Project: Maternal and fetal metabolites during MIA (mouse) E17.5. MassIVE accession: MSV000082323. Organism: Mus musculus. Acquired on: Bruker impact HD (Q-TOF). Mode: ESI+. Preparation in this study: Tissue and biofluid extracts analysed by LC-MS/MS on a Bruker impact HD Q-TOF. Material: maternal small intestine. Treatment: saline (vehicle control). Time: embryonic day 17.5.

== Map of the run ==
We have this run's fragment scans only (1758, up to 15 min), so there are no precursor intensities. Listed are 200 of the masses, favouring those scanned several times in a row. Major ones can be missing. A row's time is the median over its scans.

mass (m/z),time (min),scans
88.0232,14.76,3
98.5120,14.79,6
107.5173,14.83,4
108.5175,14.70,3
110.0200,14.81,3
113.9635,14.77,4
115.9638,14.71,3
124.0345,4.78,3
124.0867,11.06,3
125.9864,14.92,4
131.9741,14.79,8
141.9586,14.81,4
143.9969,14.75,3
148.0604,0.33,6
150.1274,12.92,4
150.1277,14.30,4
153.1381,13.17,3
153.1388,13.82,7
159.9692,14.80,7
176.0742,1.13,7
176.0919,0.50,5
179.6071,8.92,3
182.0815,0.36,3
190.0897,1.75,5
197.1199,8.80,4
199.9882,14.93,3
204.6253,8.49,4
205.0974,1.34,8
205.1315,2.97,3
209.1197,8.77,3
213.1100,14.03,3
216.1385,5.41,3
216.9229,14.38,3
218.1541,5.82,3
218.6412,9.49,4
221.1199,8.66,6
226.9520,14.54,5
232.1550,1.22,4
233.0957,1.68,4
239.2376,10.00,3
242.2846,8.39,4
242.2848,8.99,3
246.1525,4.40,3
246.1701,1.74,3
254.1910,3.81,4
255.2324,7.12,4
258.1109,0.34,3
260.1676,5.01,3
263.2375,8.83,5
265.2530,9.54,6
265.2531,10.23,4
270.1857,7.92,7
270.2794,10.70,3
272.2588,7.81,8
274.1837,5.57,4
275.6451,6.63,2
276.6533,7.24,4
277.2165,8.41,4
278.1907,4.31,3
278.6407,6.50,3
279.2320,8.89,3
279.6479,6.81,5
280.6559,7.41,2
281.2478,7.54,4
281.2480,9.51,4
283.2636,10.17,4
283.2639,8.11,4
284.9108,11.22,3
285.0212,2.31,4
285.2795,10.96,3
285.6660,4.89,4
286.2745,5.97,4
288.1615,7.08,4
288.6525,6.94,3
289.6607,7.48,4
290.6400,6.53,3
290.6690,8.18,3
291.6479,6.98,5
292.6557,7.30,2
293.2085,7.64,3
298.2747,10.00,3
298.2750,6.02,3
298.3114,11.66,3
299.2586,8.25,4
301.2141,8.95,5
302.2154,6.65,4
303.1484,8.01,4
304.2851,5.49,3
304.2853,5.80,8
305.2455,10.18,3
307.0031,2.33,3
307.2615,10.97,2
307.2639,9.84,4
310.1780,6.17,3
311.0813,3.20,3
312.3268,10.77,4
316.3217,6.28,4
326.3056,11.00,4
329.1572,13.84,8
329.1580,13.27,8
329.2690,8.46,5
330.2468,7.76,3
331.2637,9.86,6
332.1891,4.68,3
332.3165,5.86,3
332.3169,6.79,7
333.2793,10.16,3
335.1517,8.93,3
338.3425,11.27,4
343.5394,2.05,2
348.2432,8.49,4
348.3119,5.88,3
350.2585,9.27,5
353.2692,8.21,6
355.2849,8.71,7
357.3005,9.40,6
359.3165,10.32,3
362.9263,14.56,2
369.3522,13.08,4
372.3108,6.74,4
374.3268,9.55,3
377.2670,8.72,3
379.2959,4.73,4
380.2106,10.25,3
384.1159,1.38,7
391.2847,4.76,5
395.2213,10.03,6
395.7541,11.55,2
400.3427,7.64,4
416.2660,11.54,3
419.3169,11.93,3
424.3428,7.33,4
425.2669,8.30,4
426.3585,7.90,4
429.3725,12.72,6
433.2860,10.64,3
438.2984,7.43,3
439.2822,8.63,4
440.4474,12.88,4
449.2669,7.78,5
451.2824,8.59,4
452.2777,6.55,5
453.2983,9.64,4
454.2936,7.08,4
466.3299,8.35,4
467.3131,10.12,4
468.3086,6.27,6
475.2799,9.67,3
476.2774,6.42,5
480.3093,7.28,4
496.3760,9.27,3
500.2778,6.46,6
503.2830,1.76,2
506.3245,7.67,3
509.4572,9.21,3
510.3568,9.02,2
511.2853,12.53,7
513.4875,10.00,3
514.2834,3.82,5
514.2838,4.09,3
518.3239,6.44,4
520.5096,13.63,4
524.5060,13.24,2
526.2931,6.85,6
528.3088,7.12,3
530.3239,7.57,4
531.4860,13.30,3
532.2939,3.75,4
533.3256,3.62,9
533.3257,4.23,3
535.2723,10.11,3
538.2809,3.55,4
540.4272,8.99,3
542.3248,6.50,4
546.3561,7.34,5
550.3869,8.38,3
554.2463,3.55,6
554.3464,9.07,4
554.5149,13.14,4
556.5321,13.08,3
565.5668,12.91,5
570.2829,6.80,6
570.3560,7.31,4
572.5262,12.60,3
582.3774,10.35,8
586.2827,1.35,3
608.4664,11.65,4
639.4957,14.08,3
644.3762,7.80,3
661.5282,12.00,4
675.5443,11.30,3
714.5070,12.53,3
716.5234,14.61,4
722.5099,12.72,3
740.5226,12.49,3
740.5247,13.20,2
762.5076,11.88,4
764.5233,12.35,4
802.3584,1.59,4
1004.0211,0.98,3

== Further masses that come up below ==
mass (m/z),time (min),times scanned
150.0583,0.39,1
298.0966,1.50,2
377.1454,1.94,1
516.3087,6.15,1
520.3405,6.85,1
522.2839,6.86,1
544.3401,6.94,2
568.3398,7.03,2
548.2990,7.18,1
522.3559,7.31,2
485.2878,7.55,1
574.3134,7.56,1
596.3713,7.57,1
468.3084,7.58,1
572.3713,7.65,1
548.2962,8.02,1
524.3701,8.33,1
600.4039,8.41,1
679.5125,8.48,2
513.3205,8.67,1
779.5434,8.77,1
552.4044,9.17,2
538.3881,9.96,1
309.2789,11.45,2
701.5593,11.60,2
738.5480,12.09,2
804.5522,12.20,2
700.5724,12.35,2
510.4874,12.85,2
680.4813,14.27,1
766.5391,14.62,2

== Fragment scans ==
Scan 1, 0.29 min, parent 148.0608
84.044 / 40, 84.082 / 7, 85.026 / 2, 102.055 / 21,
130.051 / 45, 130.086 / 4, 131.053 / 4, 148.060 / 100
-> C5H9NO4, seen as [M+H]+. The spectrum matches glutamic acid, C(CC(=O)O)C(N)C(=O)O (MSI level 2).
Assigned peaks:
  84.044 C4H6NO+
  102.055 C4H8NO2+
  130.051 C5H8NO3+
  148.060 precursor

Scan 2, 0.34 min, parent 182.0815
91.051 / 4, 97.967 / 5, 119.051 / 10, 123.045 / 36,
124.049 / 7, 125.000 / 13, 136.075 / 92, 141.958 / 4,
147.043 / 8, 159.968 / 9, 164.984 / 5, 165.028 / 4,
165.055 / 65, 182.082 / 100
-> Best structure, with high confidence: Tyrosine, NC(Cc1ccc(O)cc1)C(=O)O (C9H11NO3, [M+H]+). Confidence 0.91. Likely class: Carboxylic acids and derivatives. A better scan would help confirm this.
Chance of each structure for C9H11NO3 [M+H]+:
  0.91 Tyrosine, NC(Cc1ccc(O)cc1)C(=O)O
  0.09 none of these
Assigned peaks:
  123.045 C7H7O2+
  136.075 C8H10NO+ tyrosine immonium
  147.043 C9H7O2+
  165.055 C9H9O3+
  182.082 precursor

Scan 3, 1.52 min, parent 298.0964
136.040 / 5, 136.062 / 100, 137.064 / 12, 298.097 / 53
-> [M+H]+ of C11H15N5O3S: 5'-methylthioadenosine, CSCC1OC(n2cnc3c(N)ncnc32)C(O)C1O, or an isomer much like it. Confidence 0.94. Likely class: 5'-deoxyribonucleosides.
Chance of each structure for C11H15N5O3S [M+H]+:
  0.47 5'-methylthioadenosine, CSCC1OC(n2cnc3c(N)ncnc32)C(O)C1O
  0.53 none of these
Assigned peaks:
  136.062 C5H6N5+
  298.097 precursor

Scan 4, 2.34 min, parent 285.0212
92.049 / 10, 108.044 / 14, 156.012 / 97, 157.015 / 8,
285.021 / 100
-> Tentatively Sulfachloropyridazine, Nc1ccc(S(=O)(=O)Nc2ccc(Cl)nn2)cc1 (C10H9ClN4O2S, [M+H]+). Confidence 0.59. Likely class: Benzene and substituted derivatives.
Chance of each structure for C10H9ClN4O2S [M+H]+:
  0.59 Sulfachloropyridazine, Nc1ccc(S(=O)(=O)Nc2ccc(Cl)nn2)cc1
  0.04 Sulfaclozine, Nc1ccc(S(=O)(=O)Nc2cncc(Cl)n2)cc1
  0.37 none of these
Assigned peaks:
  92.049 C6H6N+
  108.044 C6H6NO+
  156.012 C6H6NO2S+
  285.021 precursor

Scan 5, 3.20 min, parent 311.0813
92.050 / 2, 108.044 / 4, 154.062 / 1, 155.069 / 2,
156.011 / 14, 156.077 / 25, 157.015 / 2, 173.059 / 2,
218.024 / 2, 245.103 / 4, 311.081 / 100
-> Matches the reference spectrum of Sulfadimethoxine. Formula C12H14N4O4S, ion [M+H]+, structure COc1cc(NS(=O)(=O)c2ccc(N)cc2)nc(OC)n1. Could also be Sulfadoxine (COc1ncnc(NS(=O)(=O)c2ccc(N)cc2)c1OC).
Assigned peaks:
  92.050 C6H6N+
  108.044 C6H6NO+
  154.062 C6H8N3O2+
  156.011 C6H6NO2S+
  156.077 C6H10N3O2+
  218.024 C6H8N3O4S+
  245.103 C12H13N4O2+
  311.081 precursor

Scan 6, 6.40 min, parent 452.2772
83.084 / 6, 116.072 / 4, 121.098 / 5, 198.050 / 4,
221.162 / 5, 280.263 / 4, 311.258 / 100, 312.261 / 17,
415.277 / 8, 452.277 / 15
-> LPE 16:1, C21H42NO7P, [M+H]+; lysophosphatidylethanolamine by its class-specific fragments.
Assigned peaks:
  280.263 C18H34NO+
  311.258 C19H35O3+
  452.277 precursor

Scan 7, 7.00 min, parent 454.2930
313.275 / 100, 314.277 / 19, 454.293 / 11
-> lysophosphatidylethanolamine; LPE 16:0; C21H44NO7P; [M+H]+.

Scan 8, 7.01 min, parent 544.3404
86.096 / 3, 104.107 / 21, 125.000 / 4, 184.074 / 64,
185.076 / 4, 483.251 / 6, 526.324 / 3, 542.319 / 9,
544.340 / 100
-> [M+H]+ of LPC 20:4, C28H50NO7P (rule-based lipid annotation). The chain is known only by its carbons and double bonds.
Assigned peaks:
  86.096 C5H12N+
  104.107 C5H14NO+
  125.000 C2H6O4P+
  184.074 C5H15NO4P+
  544.340 precursor

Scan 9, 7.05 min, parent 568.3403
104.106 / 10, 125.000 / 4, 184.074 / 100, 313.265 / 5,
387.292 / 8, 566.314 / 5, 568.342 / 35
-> LPC 22:6, C30H50NO7P, [M+H]+; lysophosphatidylcholine by its class-specific fragments.
Assigned peaks:
  125.000 C2H6O4P+
  184.074 C5H15NO4P+
  568.342 precursor

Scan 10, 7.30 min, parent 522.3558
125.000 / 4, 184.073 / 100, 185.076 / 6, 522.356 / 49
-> Lipid: LPC 18:1 (C26H52NO7P, [M+H]+).
Assigned peaks:
  125.000 C2H6O4P+
  184.073 C5H15NO4P+
  522.356 precursor

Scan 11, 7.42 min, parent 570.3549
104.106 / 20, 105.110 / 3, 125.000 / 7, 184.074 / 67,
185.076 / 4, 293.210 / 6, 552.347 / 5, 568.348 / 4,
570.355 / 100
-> [M+H]+ of LPC 22:5, C30H52NO7P (rule-based lipid annotation).
Assigned peaks:
  104.106 C5H14NO+
  125.000 C2H6O4P+
  293.210 C18H29O3+

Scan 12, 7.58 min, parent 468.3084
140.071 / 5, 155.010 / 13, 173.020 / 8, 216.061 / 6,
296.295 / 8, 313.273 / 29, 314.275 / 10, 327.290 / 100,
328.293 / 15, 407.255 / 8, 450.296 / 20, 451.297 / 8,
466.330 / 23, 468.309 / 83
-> LPE 17:0, C22H46NO7P, [M+H]+; lysophosphatidylethanolamine by its class-specific fragments.
Assigned peaks:
  140.071 C7H10NO2+
  155.010 C3H8O5P+
  173.020 C3H10O6P+
  296.295 C19H38NO+
  313.273 C19H37O3+
  327.290 C20H39O3+
  407.255 C20H40O6P+
  450.296 C22H45NO6P+
  468.309 precursor

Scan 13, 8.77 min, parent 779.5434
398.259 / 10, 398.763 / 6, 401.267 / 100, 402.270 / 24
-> Tentatively the lipid MG 20:4 (C23H38O4, [2M+Na]+). Another ion of the same compound would help confirm this. Confidence 0.53.
Assigned peaks:
  401.267 C23H38NaO4+

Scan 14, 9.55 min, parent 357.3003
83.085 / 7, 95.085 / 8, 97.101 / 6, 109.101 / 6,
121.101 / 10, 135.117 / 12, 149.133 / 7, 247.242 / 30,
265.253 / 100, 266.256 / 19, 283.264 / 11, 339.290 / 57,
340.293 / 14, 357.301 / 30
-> C21H40O4, seen as [M+H]+: MG 18:1.
Assigned peaks:
  83.085 C6H11+
  95.085 C7H11+
  97.101 C7H13+
  109.101 C8H13+
  121.101 C9H13+
  135.117 C10H15+
  149.133 C11H17+
  247.242 C18H31+
  265.253 C18H33O+
  283.264 C18H35O2+
  339.290 C21H39O3+
  357.301 precursor

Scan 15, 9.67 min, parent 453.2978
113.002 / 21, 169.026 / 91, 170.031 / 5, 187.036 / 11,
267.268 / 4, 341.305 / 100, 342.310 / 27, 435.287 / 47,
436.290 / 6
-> [M+H]+ of C22H45O7P; a weak lead is CCCCCCCCCCCCCCCCCC(=O)OCC(O)COP(=O)(O)OC or something close to it. Confidence 0.52. Likely class: Glycerophospholipids.
Chance of each structure for C22H45O7P [M+H]+:
  0.38 CCCCCCCCCCCCCCCCCC(=O)OCC(O)COP(=O)(O)OC
  0.03 CCCCCCCCCCCCCCCCCC(=O)OC(CO)COP(=O)(O)OC (in silico)
  0.59 none of these
Assigned peaks:
  169.026 C4H10O5P+
  187.036 C4H12O6P+
  267.268 C18H35O+
  341.305 C21H41O3+
  435.287 C22H44O6P+

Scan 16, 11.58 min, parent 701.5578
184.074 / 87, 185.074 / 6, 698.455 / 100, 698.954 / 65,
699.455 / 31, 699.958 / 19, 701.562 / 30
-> sphingomyelin; SM 34:2;O2; C39H77N2O6P; [M+H]+.
Assigned peaks:
  184.074 C5H15NO4P+
  701.562 precursor

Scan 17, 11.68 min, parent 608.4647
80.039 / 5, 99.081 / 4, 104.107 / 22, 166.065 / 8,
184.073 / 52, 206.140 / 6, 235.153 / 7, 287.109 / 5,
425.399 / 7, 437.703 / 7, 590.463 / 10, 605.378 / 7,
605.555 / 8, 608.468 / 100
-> [M+H]+ of LPC 24:0, C32H66NO7P (rule-based lipid annotation).
Assigned peaks:
  99.081 C6H11O+
  104.107 C5H14NO+
  166.065 C12H8N+
  184.073 C5H15NO4P+
  206.140 C9H20NO4+
  425.399 C27H53O3+
  608.468 precursor

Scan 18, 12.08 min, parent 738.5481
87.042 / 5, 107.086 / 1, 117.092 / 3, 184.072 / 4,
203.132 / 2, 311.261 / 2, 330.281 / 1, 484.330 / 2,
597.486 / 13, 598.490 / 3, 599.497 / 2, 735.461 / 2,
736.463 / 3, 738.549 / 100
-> Tentatively the lipid HexCer 34:1;O3 (C40H77NO9, [M+Na]+). Another ion of the same compound would help confirm this. Confidence 0.65.
Assigned peaks:
  107.086 C8H11+
  117.092 C6H13O2+
  311.261 C22H33N+•
  738.549 precursor

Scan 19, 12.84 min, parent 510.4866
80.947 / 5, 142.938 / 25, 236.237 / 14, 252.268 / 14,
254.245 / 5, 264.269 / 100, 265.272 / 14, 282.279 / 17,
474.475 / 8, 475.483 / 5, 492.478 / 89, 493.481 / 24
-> ceramide; Cer 18:1;O2/14:0; C32H63NO3; [M+H]+.
Assigned peaks:
  236.237 C16H30N+
  252.268 C17H34N+
  264.269 C18H34N+
  282.279 C18H36NO+
  492.478 C32H62NO2+

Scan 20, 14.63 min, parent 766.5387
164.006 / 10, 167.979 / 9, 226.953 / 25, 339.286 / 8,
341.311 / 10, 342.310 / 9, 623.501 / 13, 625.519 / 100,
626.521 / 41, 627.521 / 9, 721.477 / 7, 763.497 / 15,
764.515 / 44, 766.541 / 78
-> Fragments are those of a phosphatidylethanolamine. Mass fits PE 38:5, C43H76NO8P, as [M+H]+.
Assigned peaks:
  625.519 C41H69O4+
  766.541 precursor

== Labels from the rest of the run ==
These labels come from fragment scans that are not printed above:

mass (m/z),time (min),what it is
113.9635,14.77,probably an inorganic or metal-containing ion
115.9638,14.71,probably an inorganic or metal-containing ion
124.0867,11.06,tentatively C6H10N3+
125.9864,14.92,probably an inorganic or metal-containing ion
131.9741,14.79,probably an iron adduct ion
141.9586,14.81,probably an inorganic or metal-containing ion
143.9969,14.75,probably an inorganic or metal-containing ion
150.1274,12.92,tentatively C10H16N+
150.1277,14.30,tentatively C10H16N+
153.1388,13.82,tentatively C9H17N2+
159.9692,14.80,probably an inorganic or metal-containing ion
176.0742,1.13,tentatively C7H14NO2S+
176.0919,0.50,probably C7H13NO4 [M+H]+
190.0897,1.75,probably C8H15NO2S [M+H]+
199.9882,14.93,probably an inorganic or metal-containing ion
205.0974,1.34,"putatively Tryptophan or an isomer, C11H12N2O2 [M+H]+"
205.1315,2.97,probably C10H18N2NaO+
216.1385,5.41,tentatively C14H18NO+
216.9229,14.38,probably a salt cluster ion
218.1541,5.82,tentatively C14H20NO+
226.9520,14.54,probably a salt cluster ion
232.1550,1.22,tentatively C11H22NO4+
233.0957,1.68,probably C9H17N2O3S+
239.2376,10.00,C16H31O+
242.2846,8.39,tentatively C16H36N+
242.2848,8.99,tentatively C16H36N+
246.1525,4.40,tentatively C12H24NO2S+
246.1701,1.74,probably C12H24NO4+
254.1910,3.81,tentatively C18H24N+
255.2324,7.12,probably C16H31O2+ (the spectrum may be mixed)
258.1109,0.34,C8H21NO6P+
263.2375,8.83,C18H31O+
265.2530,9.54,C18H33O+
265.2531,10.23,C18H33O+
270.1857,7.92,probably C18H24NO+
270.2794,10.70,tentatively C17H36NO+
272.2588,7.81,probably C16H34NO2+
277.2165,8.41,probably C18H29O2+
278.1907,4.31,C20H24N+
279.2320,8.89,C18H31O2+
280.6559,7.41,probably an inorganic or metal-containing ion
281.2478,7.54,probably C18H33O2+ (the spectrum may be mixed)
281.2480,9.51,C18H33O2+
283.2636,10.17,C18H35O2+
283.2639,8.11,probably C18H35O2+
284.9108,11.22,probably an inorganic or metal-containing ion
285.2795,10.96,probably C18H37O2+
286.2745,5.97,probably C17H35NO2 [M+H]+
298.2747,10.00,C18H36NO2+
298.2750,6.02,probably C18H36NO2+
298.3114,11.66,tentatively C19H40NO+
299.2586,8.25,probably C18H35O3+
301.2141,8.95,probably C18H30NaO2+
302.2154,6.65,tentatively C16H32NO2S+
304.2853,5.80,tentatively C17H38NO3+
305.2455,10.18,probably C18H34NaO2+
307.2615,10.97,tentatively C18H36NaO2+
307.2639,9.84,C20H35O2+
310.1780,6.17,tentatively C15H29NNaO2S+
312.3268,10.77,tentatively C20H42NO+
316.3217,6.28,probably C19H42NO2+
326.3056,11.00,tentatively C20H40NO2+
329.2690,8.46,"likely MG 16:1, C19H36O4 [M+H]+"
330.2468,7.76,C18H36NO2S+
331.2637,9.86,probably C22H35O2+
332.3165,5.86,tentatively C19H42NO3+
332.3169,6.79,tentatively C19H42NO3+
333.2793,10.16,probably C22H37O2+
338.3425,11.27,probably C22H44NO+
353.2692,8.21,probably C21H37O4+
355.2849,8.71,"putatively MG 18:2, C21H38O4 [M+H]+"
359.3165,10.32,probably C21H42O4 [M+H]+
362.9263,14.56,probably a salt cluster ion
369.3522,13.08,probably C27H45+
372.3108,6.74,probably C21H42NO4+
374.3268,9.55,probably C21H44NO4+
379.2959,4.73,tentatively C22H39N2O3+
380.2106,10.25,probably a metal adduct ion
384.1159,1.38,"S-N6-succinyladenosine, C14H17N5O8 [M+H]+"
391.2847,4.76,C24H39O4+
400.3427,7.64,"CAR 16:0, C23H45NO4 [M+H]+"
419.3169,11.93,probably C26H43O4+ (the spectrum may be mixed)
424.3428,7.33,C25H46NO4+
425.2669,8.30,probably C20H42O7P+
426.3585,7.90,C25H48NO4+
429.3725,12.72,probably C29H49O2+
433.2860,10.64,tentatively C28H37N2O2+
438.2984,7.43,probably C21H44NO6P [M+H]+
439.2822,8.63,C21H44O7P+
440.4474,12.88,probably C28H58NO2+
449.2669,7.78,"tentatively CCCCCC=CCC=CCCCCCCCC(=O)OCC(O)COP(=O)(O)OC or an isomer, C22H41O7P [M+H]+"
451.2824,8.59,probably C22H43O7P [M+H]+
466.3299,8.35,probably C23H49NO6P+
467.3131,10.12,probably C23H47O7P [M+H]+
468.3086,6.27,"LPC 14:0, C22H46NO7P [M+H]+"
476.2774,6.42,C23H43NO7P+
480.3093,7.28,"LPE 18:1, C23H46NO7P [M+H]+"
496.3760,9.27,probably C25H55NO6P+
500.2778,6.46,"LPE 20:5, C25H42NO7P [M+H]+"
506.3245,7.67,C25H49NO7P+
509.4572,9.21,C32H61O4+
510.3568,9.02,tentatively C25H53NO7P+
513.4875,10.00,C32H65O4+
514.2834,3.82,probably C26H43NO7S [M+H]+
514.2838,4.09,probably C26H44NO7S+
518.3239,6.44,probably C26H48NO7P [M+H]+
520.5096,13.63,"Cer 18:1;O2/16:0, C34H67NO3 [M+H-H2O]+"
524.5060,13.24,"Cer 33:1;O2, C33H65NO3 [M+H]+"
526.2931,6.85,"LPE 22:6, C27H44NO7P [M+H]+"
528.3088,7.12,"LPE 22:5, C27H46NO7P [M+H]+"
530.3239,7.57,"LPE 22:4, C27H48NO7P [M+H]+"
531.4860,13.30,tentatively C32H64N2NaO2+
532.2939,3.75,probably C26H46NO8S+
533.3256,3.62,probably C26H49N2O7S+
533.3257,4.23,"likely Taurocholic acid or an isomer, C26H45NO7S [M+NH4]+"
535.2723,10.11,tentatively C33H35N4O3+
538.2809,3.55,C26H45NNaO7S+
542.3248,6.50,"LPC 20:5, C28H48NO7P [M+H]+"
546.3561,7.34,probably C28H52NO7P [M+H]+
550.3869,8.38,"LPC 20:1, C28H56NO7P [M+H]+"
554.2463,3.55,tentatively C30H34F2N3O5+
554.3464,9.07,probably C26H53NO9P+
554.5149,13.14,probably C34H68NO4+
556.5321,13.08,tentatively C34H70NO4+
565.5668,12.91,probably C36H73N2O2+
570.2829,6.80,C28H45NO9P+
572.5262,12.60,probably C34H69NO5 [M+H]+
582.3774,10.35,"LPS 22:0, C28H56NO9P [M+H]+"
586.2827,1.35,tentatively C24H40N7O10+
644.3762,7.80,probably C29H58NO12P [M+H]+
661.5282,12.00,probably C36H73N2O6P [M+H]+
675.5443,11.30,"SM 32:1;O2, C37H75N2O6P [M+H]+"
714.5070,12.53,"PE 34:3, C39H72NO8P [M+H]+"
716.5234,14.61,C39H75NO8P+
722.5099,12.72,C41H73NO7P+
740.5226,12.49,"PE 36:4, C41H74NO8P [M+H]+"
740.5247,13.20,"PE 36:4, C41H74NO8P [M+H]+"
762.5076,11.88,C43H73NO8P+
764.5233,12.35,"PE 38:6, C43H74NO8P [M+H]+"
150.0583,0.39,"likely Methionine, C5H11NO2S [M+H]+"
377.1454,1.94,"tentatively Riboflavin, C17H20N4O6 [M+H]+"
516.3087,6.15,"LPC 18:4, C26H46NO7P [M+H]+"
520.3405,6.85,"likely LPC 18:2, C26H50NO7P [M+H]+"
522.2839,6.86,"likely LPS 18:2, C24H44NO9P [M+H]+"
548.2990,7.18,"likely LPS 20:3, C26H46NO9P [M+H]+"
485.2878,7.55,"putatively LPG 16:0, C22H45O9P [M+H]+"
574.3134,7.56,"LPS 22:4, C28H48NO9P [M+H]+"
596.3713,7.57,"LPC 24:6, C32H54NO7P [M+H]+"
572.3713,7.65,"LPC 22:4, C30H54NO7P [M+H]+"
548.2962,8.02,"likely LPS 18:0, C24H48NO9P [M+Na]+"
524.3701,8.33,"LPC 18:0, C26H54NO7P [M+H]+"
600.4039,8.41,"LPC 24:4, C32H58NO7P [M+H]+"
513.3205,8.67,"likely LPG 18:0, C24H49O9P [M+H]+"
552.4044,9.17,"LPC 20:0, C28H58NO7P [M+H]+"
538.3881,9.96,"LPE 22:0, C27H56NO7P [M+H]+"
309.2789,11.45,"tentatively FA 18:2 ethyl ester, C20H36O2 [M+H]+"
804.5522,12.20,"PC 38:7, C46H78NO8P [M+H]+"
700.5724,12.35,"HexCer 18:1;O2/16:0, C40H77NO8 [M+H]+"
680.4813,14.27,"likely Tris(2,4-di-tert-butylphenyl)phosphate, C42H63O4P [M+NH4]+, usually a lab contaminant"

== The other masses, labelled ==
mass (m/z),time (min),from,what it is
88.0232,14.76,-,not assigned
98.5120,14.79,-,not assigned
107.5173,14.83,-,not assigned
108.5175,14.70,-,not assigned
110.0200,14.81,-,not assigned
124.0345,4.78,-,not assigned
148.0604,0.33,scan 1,"putatively glutamic acid, C5H9NO4 [M+H]+"
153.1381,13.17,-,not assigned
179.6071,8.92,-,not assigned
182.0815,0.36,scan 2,"likely Tyrosine, C9H11NO3 [M+H]+"
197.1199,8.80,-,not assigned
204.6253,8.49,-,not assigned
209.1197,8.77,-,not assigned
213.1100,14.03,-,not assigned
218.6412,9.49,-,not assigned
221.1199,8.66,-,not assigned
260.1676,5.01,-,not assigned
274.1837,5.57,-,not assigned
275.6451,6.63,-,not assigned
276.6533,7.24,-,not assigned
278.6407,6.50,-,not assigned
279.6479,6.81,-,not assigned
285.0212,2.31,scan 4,"tentatively Sulfachloropyridazine, C10H9ClN4O2S [M+H]+, often an added standard"
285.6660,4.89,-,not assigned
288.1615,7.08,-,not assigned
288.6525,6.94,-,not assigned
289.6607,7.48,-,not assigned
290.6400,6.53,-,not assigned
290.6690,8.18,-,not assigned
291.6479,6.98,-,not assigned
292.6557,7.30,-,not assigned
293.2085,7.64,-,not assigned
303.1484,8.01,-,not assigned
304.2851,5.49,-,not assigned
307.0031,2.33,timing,"probably [M+Na]+ of the molecule that gives 285.0212 (tentatively Sulfachloropyridazine), often an added standard"
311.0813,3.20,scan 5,"putatively Sulfadimethoxine or an isomer, C12H14N4O4S [M+H]+, often an added standard"
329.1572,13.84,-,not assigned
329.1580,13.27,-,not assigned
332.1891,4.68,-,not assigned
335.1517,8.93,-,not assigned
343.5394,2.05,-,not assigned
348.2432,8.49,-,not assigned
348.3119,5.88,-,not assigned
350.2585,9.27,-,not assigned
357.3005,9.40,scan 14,"putatively MG 18:1, C21H40O4 [M+H]+"
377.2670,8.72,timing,probably [M+Na]+ of the molecule that gives 355.2849 (putatively MG 18:2)
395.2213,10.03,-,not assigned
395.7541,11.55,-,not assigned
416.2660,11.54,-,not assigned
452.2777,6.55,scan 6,"LPE 16:1, C21H42NO7P [M+H]+"
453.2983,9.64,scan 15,"tentatively CCCCCCCCCCCCCCCCCC(=O)OCC(O)COP(=O)(O)OC or an isomer, C22H45O7P [M+H]+"
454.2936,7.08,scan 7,"LPE 16:0, C21H44NO7P [M+H]+"
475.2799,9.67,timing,probably [M+Na]+ of the molecule that gives 453.2983 (tentatively CCCCCCCCCCCCCCCCCC(=O)OCC(O)COP(=O)(O)OC or an isomer)
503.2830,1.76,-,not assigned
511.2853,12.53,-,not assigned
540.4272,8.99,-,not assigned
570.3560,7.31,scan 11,"LPC 22:5, C30H52NO7P [M+H]+"
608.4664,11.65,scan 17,"LPC 24:0, C32H66NO7P [M+H]+"
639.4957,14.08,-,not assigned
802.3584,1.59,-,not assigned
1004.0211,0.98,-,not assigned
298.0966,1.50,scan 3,"5'-methylthioadenosine or an isomer, C11H15N5O3S [M+H]+"
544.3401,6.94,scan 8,"LPC 20:4, C28H50NO7P [M+H]+"
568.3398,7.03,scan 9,"LPC 22:6, C30H50NO7P [M+H]+"
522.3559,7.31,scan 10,"LPC 18:1, C26H52NO7P [M+H]+"
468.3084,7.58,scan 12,"LPE 17:0, C22H46NO7P [M+H]+"
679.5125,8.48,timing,probably [2M+Na]+ of the molecule that gives 329.2690 (likely MG 16:1)
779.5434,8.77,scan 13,"tentatively MG 20:4, C23H38O4 [2M+Na]+"
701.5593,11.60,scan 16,"SM 34:2;O2, C39H77N2O6P [M+H]+"
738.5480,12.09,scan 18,"tentatively HexCer 34:1;O3, C40H77NO9 [M+Na]+"
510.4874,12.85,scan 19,"Cer 18:1;O2/14:0, C32H63NO3 [M+H]+"
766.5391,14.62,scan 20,"PE 38:5, C43H76NO8P [M+H]+"

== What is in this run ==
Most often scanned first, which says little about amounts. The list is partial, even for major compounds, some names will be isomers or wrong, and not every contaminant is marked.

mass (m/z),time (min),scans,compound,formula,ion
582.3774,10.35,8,LPS 22:0,C28H56NO9P,[M+H]+
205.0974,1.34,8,putatively Tryptophan or an isomer,C11H12N2O2,[M+H]+
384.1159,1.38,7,S-N6-succinyladenosine,C14H17N5O8,[M+H]+
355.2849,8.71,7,putatively MG 18:2,C21H38O4,[M+H]+
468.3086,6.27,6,LPC 14:0,C22H46NO7P,[M+H]+
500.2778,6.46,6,LPE 20:5,C25H42NO7P,[M+H]+
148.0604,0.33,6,putatively glutamic acid,C5H9NO4,[M+H]+
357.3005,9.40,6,putatively MG 18:1,C21H40O4,[M+H]+
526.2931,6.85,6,LPE 22:6,C27H44NO7P,[M+H]+
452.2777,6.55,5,LPE 16:1,C21H42NO7P,[M+H]+
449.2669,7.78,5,tentatively CCCCCC=CCC=CCCCCCCCC(=O)OCC(O)COP(=O)(O)OC or an isomer,C22H41O7P,[M+H]+
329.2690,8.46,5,likely MG 16:1,C19H36O4,[M+H]+
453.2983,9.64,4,tentatively CCCCCCCCCCCCCCCCCC(=O)OCC(O)COP(=O)(O)OC or an isomer,C22H45O7P,[M+H]+
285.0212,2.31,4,"tentatively Sulfachloropyridazine, often an added standard",C10H9ClN4O2S,[M+H]+
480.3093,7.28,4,LPE 18:1,C23H46NO7P,[M+H]+
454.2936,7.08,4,LPE 16:0,C21H44NO7P,[M+H]+
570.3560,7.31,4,LPC 22:5,C30H52NO7P,[M+H]+
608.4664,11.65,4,LPC 24:0,C32H66NO7P,[M+H]+
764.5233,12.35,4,PE 38:6,C43H74NO8P,[M+H]+
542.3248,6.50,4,LPC 20:5,C28H48NO7P,[M+H]+
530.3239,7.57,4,LPE 22:4,C27H48NO7P,[M+H]+
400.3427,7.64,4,CAR 16:0,C23H45NO4,[M+H]+
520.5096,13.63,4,Cer 18:1;O2/16:0,C34H67NO3,[M+H-H2O]+
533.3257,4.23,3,likely Taurocholic acid or an isomer,C26H45NO7S,[M+NH4]+
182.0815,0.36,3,likely Tyrosine,C9H11NO3,[M+H]+
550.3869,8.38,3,LPC 20:1,C28H56NO7P,[M+H]+
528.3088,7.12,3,LPE 22:5,C27H46NO7P,[M+H]+
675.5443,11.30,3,SM 32:1;O2,C37H75N2O6P,[M+H]+
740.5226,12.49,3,PE 36:4,C41H74NO8P,[M+H]+
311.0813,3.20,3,"putatively Sulfadimethoxine or an isomer, often an added standard",C12H14N4O4S,[M+H]+
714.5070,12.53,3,PE 34:3,C39H72NO8P,[M+H]+
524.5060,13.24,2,Cer 33:1;O2,C33H65NO3,[M+H]+
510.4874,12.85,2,Cer 18:1;O2/14:0,C32H63NO3,[M+H]+
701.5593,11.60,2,SM 34:2;O2,C39H77N2O6P,[M+H]+
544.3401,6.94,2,LPC 20:4,C28H50NO7P,[M+H]+
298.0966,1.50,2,5'-methylthioadenosine or an isomer,C11H15N5O3S,[M+H]+
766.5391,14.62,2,PE 38:5,C43H76NO8P,[M+H]+
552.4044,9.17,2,LPC 20:0,C28H58NO7P,[M+H]+
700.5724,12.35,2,HexCer 18:1;O2/16:0,C40H77NO8,[M+H]+
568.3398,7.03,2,LPC 22:6,C30H50NO7P,[M+H]+
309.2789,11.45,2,tentatively FA 18:2 ethyl ester,C20H36O2,[M+H]+
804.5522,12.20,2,PC 38:7,C46H78NO8P,[M+H]+
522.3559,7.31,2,LPC 18:1,C26H52NO7P,[M+H]+
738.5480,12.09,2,tentatively HexCer 34:1;O3,C40H77NO9,[M+Na]+
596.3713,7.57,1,LPC 24:6,C32H54NO7P,[M+H]+
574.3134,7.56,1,LPS 22:4,C28H48NO9P,[M+H]+
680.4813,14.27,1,"likely Tris(2,4-di-tert-butylphenyl)phosphate, usually a lab contaminant",C42H63O4P,[M+NH4]+
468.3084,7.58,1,LPE 17:0,C22H46NO7P,[M+H]+
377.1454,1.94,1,tentatively Riboflavin,C17H20N4O6,[M+H]+
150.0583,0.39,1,likely Methionine,C5H11NO2S,[M+H]+
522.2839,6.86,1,likely LPS 18:2,C24H44NO9P,[M+H]+
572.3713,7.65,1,LPC 22:4,C30H54NO7P,[M+H]+
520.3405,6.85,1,likely LPC 18:2,C26H50NO7P,[M+H]+
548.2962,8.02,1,likely LPS 18:0,C24H48NO9P,[M+Na]+
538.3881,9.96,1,LPE 22:0,C27H56NO7P,[M+H]+
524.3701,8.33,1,LPC 18:0,C26H54NO7P,[M+H]+
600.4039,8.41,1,LPC 24:4,C32H58NO7P,[M+H]+
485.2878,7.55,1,putatively LPG 16:0,C22H45O9P,[M+H]+
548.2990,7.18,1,likely LPS 20:3,C26H46NO9P,[M+H]+
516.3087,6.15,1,LPC 18:4,C26H46NO7P,[M+H]+
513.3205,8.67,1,likely LPG 18:0,C24H49O9P,[M+H]+
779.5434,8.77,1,tentatively MG 20:4,C23H38O4,[2M+Na]+